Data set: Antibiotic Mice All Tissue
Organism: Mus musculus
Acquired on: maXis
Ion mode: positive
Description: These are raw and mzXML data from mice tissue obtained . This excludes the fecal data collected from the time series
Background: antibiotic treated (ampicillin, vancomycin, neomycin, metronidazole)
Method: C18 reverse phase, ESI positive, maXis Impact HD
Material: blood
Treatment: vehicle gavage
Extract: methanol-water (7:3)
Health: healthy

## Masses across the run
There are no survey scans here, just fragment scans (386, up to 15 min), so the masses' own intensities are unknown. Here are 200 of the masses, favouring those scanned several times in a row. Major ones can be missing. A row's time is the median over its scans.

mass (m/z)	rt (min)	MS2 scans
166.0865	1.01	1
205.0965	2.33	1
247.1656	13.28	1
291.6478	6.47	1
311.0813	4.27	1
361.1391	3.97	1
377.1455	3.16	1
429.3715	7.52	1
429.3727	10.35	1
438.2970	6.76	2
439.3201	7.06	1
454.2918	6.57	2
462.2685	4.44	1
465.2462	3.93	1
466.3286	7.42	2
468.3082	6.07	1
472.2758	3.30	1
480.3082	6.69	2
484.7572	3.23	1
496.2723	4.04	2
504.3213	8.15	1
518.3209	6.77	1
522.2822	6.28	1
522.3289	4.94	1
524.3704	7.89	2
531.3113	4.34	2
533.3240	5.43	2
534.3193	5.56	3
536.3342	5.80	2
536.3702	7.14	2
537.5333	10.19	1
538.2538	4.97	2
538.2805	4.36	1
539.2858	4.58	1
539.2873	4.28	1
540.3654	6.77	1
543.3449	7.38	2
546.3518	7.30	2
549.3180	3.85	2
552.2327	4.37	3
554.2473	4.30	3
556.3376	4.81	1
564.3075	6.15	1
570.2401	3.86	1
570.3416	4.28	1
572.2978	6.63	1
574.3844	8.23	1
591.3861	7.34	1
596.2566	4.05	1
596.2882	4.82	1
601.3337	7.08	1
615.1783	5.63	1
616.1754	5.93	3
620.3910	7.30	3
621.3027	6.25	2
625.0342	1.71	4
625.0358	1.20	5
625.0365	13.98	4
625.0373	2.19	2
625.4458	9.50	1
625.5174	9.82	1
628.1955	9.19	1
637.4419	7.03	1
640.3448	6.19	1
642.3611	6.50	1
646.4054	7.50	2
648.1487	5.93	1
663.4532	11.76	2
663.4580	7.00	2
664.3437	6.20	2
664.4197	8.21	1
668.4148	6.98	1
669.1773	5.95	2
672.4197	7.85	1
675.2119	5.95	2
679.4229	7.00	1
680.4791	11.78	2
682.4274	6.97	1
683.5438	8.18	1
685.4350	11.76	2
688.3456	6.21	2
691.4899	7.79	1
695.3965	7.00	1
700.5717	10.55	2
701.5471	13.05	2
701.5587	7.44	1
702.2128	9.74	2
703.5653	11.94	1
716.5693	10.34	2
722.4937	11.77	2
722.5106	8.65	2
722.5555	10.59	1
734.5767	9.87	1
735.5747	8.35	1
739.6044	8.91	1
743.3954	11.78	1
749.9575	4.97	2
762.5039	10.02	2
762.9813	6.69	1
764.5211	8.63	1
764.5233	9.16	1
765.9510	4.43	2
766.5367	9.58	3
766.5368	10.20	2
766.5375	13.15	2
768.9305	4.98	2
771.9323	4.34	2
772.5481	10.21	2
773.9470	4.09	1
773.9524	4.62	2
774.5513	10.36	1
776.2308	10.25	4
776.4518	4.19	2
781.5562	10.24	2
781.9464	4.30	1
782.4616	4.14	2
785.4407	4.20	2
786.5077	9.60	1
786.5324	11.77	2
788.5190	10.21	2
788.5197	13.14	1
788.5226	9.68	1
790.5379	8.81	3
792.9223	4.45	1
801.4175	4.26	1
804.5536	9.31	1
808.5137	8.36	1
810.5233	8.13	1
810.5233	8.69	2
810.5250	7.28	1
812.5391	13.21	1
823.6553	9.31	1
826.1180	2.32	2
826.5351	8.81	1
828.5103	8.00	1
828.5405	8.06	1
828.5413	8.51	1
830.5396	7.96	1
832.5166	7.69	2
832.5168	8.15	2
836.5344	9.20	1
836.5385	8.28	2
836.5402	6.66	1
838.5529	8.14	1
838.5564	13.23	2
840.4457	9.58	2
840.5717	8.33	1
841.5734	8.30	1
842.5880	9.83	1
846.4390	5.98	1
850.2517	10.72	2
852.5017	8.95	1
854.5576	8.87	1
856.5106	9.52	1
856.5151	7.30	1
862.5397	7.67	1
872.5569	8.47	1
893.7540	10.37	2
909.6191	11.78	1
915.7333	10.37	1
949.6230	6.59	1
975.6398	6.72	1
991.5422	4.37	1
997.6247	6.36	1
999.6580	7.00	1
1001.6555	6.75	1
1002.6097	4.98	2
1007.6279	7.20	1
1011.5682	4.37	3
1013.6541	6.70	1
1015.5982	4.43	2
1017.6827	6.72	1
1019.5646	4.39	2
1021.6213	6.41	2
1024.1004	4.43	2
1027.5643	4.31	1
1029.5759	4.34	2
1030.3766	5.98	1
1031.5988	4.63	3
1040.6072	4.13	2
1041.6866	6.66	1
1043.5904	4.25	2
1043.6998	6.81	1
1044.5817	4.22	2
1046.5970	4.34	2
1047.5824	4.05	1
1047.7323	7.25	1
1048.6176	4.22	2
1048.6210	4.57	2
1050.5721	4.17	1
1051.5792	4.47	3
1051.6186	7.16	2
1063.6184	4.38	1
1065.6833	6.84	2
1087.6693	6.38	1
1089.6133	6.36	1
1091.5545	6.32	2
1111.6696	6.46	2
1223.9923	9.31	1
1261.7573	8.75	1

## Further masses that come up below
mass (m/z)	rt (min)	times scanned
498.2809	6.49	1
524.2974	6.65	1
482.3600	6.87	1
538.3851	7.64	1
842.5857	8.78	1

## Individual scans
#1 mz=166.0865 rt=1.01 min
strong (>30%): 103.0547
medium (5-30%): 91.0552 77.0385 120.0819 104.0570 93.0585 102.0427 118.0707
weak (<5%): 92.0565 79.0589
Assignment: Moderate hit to Phenylalanine, NC(Cc1ccccc1)C(=O)O; C9H11NO2 as [M+H]+. The formula is firmer than the structure.
Peak assignments:
  77.0385 = C6H5+ (C3H7NO2 lost)
  91.0552 = C7H7+ (C2H5NO2 lost)
  103.0547 = C8H7+ (CH5NO2 lost)
  120.0819 = C8H10N+ (CH2O2 lost)

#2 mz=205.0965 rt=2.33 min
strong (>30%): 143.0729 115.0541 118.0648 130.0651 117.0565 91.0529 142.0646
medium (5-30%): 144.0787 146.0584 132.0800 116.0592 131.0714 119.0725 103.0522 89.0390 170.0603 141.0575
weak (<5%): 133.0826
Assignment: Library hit: Tryptophan; C11H12N2O2; [M+H]+; NC(Cc1c[nH]c2ccccc12)C(=O)O. Regioisomers cannot be ruled out by MS2.
Peak assignments:
  89.0390 = C7H5+
  91.0529 = C7H7+
  115.0541 = C9H7+ (C2H6N2O2 lost)
  118.0648 = C8H8N+ from *c1c[nH]c2ccccc12
  130.0651 = C9H8N+ indolylmethyl (quinolinium)
  132.0800 = C9H10N+ from *Cc1c[nH]c2ccccc12
  142.0646 = C10H8N+ (CH5NO2 lost)
  146.0584 = C9H8NO+ (C2H5NO lost)
  170.0603 = C11H8NO+ (H2O + NH3 lost)

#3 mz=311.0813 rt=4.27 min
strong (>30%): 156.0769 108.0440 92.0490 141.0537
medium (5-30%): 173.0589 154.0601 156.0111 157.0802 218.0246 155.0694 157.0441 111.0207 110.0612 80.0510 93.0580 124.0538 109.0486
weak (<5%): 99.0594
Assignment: C12H14N4O4S, [M+H]+: Sulfadimethoxine or an isomer (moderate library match). COc1cc(NS(=O)(=O)c2ccc(N)cc2)nc(OC)n1 Could also be Sulfadoxine (COc1ncnc(NS(=O)(=O)c2ccc(N)cc2)c1OC).
Peak assignments:
  92.0490 = C6H6N+
  108.0440 = C6H6NO+
  110.0612 = C6H8NO+
  141.0537 = C7H9O3+
  154.0601 = C6H8N3O2+
  155.0694 = C8H11O3+
  156.0111 = C6H6NO2S+
  156.0769 = C6H10N3O2+
  157.0441 = C6H9N2OS+

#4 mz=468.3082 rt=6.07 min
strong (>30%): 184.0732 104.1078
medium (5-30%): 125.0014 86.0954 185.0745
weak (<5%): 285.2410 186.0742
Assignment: lysophosphatidylcholine; LPC 14:0; C22H46NO7P; [M+H]+. The spectrum gives chain length, not branching or attachment site.
Peak assignments:
  86.0954 = C5H12N+
  104.1078 = C5H14NO+
  125.0014 = C2H6O4P+
  285.2410 = C17H33O3+

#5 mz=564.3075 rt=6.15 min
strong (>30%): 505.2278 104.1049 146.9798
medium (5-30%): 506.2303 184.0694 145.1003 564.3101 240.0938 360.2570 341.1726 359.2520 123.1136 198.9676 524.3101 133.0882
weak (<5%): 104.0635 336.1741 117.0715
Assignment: Tentatively the lipid LPC 20:5 (C28H48NO7P, [M+Na]+).

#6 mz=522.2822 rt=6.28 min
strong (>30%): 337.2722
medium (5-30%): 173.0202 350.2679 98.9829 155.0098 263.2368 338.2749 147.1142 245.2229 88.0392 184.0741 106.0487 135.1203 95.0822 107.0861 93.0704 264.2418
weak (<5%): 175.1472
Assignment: Likely the lipid LPS 18:2 (C24H44NO9P, [M+H]+). (p = 0.71).
Peak assignments:
  88.0392 = C3H6NO2+
  93.0704 = C7H9+
  98.9829 = H4O4P+
  106.0487 = C3H8NO3+
  107.0861 = C8H11+
  155.0098 = C3H8O5P+
  173.0202 = C3H10O6P+
  175.1472 = C13H19+
  263.2368 = C18H31O+
  337.2722 = C21H37O3+
  350.2679 = C21H36NO3+

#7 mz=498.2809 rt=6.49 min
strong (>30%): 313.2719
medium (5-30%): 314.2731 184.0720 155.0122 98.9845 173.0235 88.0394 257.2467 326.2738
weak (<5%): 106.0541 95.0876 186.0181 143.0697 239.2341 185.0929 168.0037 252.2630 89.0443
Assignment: Likely the lipid LPS 16:0 (C22H44NO9P, [M+H]+). (p = 0.73).
Peak assignments:
  88.0394 = C3H6NO2+
  98.9845 = H4O4P+
  257.2467 = C16H33O2+
  313.2719 = C19H37O3+

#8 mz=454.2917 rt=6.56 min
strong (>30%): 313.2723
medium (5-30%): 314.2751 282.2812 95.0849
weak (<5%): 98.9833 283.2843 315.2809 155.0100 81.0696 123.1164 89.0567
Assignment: [M+H]+ of LPE 16:0, C21H44NO7P (rule-based lipid annotation). Branching and the place of the chain on the backbone are not determined.
Peak assignments:
  95.0849 = C7H11+
  98.9833 = H4O4P+
  282.2812 = C18H36NO+
  313.2723 = C19H37O3+

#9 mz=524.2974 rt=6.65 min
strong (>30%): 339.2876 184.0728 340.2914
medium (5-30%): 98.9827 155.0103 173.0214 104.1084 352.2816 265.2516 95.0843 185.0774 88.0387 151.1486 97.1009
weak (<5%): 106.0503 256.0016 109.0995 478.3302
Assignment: Tentatively the lipid LPS 18:1 (C24H46NO9P, [M+H]+). (p = 0.63).
Peak assignments:
  88.0387 = C3H6NO2+
  95.0843 = C7H11+
  97.1009 = C7H13+
  98.9827 = H4O4P+
  104.1084 = C5H14NO+
  106.0503 = C3H8NO3+
  109.0995 = C8H13+
  151.1486 = C11H19+
  155.0103 = C3H8O5P+
  265.2516 = C18H33O+
  339.2876 = C21H39O3+
  352.2816 = C21H38NO3+

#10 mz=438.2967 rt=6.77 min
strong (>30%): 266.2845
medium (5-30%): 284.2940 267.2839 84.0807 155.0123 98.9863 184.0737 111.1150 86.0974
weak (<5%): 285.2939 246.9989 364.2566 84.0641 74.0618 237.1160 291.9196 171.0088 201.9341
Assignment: Tentative: LPE O-16:1 (C21H44NO6P, [M+H]+).
Peak assignments:
  84.0807 = C5H10N+
  266.2845 = C18H36N+
  284.2940 = C18H38NO+

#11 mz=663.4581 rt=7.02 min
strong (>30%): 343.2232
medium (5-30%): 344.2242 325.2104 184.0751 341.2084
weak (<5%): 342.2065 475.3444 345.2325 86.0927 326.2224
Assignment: Level 2: 5-(1,2,4a,5-tetramethyl-7-oxo-3,4,8,8a-tetrahydro-2H-naphthalen-1-yl)-3-methylpentanoic acid | C20H32O3 | [2M+Na]+ | CC1=CC(=O)CC2C1(C)CCC(C)C2(C)CCC(C)CC(=O)O

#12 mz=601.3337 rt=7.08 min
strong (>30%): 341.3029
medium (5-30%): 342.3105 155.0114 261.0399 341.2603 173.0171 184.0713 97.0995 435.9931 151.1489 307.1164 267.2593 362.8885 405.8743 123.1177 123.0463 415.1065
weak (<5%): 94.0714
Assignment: Likely the lipid LPI 18:0 (C27H53O12P, [M+H]+). (p = 0.73).
Peak assignments:
  97.0995 = C7H13+
  123.1177 = C9H15+
  151.1489 = C11H19+
  261.0399 = C13H9O6+
  341.3029 = C21H41O3+

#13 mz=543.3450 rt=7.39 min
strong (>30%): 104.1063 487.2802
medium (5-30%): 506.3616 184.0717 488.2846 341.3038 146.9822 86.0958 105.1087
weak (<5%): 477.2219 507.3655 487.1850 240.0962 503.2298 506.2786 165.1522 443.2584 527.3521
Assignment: Likely the lipid LPS 18:0 (C24H48NO9P, [M+NH4]+). Another ion of the same compound would help confirm this. (p = 0.77).
Peak assignments:
  86.0958 = C5H12N+
  104.1063 = C5H14NO+
  341.3038 = C21H41O3+
  487.2802 = C20H44N2O9P+ (C4H8 lost)

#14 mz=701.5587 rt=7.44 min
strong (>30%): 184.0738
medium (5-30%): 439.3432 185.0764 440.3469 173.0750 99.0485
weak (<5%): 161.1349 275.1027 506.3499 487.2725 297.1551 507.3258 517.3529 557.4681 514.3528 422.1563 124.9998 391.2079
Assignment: Lipid: SM 34:2;O2 (C39H77N2O6P, [M+H]+). Only the total of carbons and double bonds is known.

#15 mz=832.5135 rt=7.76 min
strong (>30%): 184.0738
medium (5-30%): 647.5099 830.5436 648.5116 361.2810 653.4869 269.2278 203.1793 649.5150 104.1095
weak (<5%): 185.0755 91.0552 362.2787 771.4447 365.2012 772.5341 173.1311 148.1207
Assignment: Tentatively the lipid PS 40:8 (C46H74NO10P, [M+H]+). (p = 0.63).
Peak assignments:
  91.0552 = C7H7+
  203.1793 = C15H23+
  269.2278 = C20H29+

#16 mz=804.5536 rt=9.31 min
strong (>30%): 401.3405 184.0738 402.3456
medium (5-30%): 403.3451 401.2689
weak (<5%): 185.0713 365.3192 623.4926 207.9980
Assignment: [M+H]+ of PC 38:7, C46H78NO8P (rule-based lipid annotation). Only the total of carbons and double bonds is known.
Peak assignments:
  401.3405 = C27H45O2+

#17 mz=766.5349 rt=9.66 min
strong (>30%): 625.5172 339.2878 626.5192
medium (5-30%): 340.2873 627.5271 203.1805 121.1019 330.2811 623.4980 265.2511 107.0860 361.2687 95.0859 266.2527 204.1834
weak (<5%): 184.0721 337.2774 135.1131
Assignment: [M+H]+ of PE 38:5, C43H76NO8P (rule-based lipid annotation).
Peak assignments:
  95.0859 = C7H11+
  107.0860 = C8H11+
  121.1019 = C9H13+
  203.1805 = C15H23+
  265.2511 = C18H33O+
  330.2811 = C22H36NO+
  339.2878 = C21H39O3+
  340.2873 = C20H38NO3+

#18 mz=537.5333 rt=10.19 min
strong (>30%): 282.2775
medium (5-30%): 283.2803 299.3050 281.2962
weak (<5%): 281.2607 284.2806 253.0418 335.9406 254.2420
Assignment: Tentatively N-[2-(hexadecanoylamino)ethyl]hexadecanamide, CCCCCCCCCCCCCCCC(=O)NCCNC(=O)CCCCCCCCCCCCCCC or a related isomer (C34H68N2O2, [M+H]+). (p = 0.67). Class: Fatty Acyls.
Peak assignments:
  281.2962 = C18H37N2+
  282.2775 = C18H36NO+
  299.3050 = C18H39N2O+

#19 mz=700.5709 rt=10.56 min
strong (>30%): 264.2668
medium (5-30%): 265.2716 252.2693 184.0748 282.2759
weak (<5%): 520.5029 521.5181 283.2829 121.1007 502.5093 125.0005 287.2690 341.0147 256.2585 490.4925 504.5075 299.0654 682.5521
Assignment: HexCer 18:1;O2/16:0, C40H77NO8, [M+H]+; hexosylceramide by its class-specific fragments.
Peak assignments:
  252.2693 = C17H34N+
  264.2668 = C18H34N+
  282.2759 = C18H36NO+
  520.5029 = C34H66NO2+

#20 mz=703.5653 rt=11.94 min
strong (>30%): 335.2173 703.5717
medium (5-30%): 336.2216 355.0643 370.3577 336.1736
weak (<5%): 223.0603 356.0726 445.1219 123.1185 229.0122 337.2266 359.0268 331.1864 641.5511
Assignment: Tentatively the lipid CE 18:2;O2 (C45H76O4, [M+Na]+). A better scan would help confirm this. (p = 0.51).
Peak assignments:
  335.2173 = C18H32NaO4+

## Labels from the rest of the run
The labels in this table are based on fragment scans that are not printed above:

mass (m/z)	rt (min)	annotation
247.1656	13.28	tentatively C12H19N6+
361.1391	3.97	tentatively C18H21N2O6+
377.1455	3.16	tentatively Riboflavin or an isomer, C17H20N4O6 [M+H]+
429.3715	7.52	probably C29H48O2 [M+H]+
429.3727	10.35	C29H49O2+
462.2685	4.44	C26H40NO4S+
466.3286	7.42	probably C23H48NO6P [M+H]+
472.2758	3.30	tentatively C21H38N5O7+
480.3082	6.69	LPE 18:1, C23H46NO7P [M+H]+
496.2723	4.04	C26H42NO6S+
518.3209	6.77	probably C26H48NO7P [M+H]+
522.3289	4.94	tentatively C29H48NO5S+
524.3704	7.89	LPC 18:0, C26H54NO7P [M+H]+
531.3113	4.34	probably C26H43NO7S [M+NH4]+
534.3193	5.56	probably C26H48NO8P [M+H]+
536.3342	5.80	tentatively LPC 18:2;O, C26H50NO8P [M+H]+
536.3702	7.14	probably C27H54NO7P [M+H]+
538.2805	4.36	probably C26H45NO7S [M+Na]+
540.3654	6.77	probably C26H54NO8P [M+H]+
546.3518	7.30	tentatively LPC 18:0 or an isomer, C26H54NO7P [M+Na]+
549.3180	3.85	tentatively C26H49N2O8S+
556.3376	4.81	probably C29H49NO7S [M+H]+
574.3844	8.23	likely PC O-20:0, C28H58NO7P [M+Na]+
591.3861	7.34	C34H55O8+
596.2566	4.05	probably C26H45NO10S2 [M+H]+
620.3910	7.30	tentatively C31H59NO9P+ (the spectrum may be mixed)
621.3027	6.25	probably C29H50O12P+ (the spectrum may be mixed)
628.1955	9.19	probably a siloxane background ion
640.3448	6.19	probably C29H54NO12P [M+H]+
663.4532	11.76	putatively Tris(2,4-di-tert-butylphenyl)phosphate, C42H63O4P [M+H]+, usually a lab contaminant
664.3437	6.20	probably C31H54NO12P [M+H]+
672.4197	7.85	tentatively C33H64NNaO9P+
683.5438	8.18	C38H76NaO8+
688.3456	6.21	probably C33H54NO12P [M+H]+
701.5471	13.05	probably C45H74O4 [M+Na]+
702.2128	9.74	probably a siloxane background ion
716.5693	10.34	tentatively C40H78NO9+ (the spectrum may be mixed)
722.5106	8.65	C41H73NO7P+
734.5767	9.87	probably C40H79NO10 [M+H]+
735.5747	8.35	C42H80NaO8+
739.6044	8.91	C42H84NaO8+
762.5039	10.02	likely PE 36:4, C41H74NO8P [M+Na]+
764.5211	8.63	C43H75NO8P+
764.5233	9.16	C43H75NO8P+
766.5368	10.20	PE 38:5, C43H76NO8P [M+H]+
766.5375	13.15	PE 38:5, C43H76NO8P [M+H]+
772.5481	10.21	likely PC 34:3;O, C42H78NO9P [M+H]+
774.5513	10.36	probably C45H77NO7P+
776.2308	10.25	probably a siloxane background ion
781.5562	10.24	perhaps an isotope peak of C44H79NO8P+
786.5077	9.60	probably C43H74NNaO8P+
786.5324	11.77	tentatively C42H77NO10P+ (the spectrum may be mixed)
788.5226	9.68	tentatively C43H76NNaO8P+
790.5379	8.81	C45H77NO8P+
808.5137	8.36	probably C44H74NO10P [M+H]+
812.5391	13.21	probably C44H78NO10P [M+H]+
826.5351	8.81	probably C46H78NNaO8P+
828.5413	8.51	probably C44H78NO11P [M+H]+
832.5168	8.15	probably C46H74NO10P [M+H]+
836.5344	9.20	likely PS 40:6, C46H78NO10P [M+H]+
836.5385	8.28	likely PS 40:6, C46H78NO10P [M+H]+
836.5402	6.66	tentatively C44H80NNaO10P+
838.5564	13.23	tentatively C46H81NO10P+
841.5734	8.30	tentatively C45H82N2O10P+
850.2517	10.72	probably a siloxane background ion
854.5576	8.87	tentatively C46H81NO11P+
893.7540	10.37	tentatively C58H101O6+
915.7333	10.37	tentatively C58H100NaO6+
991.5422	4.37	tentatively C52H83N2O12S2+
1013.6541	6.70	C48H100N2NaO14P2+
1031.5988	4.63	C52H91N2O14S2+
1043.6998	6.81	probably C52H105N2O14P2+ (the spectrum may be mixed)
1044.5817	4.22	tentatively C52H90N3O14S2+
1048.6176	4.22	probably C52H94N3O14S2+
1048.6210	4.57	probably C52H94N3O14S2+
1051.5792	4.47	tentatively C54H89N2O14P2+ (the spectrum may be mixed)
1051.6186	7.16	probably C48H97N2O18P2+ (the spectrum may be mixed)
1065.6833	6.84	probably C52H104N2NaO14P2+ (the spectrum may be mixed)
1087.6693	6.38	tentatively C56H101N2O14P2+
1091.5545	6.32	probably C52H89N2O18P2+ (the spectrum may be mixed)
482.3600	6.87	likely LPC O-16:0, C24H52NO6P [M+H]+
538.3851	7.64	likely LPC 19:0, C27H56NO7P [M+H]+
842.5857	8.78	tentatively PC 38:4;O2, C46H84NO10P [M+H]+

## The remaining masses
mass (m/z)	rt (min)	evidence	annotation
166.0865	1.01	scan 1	tentatively Phenylalanine or an isomer, C9H11NO2 [M+H]+
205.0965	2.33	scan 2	putatively Tryptophan, C11H12N2O2 [M+H]+
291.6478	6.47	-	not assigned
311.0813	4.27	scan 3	tentatively Sulfadimethoxine or an isomer, C12H14N4O4S [M+H]+, often an added standard
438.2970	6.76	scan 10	tentatively LPE O-16:1 or an isomer, C21H44NO6P [M+H]+
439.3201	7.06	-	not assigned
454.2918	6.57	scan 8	LPE 16:0, C21H44NO7P [M+H]+
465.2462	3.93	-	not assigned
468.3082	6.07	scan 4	LPC 14:0, C22H46NO7P [M+H]+
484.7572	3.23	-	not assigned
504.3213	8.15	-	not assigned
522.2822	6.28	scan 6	likely LPS 18:2, C24H44NO9P [M+H]+
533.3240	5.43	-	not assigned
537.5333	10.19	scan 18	tentatively N-[2-(hexadecanoylamino)ethyl]hexadecanamide or an isomer, C34H68N2O2 [M+H]+, usually a lab contaminant
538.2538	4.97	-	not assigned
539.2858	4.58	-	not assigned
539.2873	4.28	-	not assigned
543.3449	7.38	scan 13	likely LPS 18:0, C24H48NO9P [M+NH4]+
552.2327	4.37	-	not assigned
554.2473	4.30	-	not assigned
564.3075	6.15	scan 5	tentatively LPC 20:5, C28H48NO7P [M+Na]+
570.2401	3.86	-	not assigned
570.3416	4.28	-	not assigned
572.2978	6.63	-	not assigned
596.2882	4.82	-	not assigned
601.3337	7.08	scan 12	likely LPI 18:0, C27H53O12P [M+H]+
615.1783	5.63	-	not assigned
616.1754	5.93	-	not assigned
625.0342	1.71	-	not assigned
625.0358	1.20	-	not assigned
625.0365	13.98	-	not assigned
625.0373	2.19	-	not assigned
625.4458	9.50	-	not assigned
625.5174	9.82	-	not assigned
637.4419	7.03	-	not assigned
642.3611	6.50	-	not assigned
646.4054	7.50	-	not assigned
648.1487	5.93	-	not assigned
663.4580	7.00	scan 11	putatively 5-(1,2,4a,5-tetramethyl-7-oxo-3,4,8,8a-tetrahydro-2H-naphthalen-1-yl)-3-methylpentanoic acid, C20H32O3 [2M+Na]+
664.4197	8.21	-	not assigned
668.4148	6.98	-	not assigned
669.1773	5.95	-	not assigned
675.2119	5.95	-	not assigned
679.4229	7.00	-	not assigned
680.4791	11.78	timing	probably [M+NH4]+ of the molecule that gives 663.4532 (putatively Tris(2,4-di-tert-butylphenyl)phosphate), usually a lab contaminant
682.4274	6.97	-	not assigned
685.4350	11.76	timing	probably [M+Na]+ of the molecule that gives 663.4532 (putatively Tris(2,4-di-tert-butylphenyl)phosphate), usually a lab contaminant
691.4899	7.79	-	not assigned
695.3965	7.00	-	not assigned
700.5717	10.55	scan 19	HexCer 18:1;O2/16:0, C40H77NO8 [M+H]+
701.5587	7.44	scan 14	SM 34:2;O2, C39H77N2O6P [M+H]+
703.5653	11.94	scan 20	tentatively CE 18:2;O2, C45H76O4 [M+Na]+
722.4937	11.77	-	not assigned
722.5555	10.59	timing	probably [M+Na]+ of the molecule that gives 700.5717 (HexCer 18:1;O2/16:0)
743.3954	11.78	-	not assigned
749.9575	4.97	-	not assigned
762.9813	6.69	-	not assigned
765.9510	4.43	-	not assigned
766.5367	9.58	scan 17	PE 38:5, C43H76NO8P [M+H]+
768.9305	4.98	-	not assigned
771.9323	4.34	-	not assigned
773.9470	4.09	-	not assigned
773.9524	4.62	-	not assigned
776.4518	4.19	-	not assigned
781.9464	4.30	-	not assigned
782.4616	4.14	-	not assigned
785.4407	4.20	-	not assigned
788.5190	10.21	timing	probably [M+Na]+ of the molecule that gives 766.5368 (PE 38:5)
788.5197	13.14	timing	probably [M+Na]+ of the molecule that gives 766.5375 (PE 38:5)
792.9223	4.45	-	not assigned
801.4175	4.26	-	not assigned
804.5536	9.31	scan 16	PC 38:7, C46H78NO8P [M+H]+
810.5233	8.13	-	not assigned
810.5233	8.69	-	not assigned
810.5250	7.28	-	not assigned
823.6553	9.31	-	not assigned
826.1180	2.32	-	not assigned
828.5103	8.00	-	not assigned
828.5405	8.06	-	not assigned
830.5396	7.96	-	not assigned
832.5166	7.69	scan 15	tentatively PS 40:8, C46H74NO10P [M+H]+
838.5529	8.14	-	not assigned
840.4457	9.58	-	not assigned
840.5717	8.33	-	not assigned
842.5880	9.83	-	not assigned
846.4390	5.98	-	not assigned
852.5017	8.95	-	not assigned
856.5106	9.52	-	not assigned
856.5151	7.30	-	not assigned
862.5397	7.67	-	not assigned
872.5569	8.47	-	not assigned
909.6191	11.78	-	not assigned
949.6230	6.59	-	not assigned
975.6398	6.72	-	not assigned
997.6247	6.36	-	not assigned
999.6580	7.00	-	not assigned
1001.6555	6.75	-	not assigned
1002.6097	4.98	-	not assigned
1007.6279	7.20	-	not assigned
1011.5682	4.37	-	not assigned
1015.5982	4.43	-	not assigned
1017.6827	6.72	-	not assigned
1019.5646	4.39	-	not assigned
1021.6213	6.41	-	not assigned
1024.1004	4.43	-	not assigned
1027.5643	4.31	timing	probably [2M+H]+ of the molecule that gives 531.3113 (C26H43NO7S)
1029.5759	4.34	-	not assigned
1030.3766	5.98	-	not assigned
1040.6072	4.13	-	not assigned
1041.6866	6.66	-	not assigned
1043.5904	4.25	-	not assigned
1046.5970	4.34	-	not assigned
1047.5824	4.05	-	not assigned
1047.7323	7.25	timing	probably [2M+H]+ of the molecule that gives 546.3518 (tentatively LPC 18:0 or an isomer)
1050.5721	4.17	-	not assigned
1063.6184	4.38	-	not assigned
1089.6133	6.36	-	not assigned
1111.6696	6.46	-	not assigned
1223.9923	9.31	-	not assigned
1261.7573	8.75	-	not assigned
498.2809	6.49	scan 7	likely LPS 16:0, C22H44NO9P [M+H]+
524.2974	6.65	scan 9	tentatively LPS 18:1, C24H46NO9P [M+H]+

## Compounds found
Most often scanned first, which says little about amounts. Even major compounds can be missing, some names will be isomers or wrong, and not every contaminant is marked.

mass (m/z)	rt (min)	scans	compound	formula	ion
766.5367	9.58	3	PE 38:5	C43H76NO8P	[M+H]+
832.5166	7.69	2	tentatively PS 40:8	C46H74NO10P	[M+H]+
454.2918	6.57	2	LPE 16:0	C21H44NO7P	[M+H]+
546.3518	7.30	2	tentatively LPC 18:0 or an isomer	C26H54NO7P	[M+Na]+
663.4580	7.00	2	putatively 5-(1,2,4a,5-tetramethyl-7-oxo-3,4,8,8a-tetrahydro-2H-naphthalen-1-yl)-3-methylpentanoic acid	C20H32O3	[2M+Na]+
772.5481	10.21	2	likely PC 34:3;O	C42H78NO9P	[M+H]+
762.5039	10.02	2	likely PE 36:4	C41H74NO8P	[M+Na]+
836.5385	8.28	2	likely PS 40:6	C46H78NO10P	[M+H]+
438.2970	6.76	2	tentatively LPE O-16:1 or an isomer	C21H44NO6P	[M+H]+
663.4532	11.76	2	putatively Tris(2,4-di-tert-butylphenyl)phosphate, usually a lab contaminant	C42H63O4P	[M+H]+
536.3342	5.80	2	tentatively LPC 18:2;O	C26H50NO8P	[M+H]+
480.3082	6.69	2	LPE 18:1	C23H46NO7P	[M+H]+
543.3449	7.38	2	likely LPS 18:0	C24H48NO9P	[M+NH4]+
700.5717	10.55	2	HexCer 18:1;O2/16:0	C40H77NO8	[M+H]+
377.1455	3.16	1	tentatively Riboflavin or an isomer	C17H20N4O6	[M+H]+
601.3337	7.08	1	likely LPI 18:0	C27H53O12P	[M+H]+
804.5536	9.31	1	PC 38:7	C46H78NO8P	[M+H]+
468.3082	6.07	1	LPC 14:0	C22H46NO7P	[M+H]+
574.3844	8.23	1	likely PC O-20:0	C28H58NO7P	[M+Na]+
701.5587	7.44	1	SM 34:2;O2	C39H77N2O6P	[M+H]+
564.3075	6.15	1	tentatively LPC 20:5	C28H48NO7P	[M+Na]+
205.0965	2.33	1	putatively Tryptophan	C11H12N2O2	[M+H]+
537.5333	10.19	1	tentatively N-[2-(hexadecanoylamino)ethyl]hexadecanamide or an isomer, usually a lab contaminant	C34H68N2O2	[M+H]+
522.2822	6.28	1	likely LPS 18:2	C24H44NO9P	[M+H]+
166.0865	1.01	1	tentatively Phenylalanine or an isomer	C9H11NO2	[M+H]+
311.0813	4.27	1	tentatively Sulfadimethoxine or an isomer, often an added standard	C12H14N4O4S	[M+H]+
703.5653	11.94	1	tentatively CE 18:2;O2	C45H76O4	[M+Na]+
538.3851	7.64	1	likely LPC 19:0	C27H56NO7P	[M+H]+
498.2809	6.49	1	likely LPS 16:0	C22H44NO9P	[M+H]+
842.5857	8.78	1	tentatively PC 38:4;O2	C46H84NO10P	[M+H]+
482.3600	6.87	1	likely LPC O-16:0	C24H52NO6P	[M+H]+
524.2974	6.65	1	tentatively LPS 18:1	C24H46NO9P	[M+H]+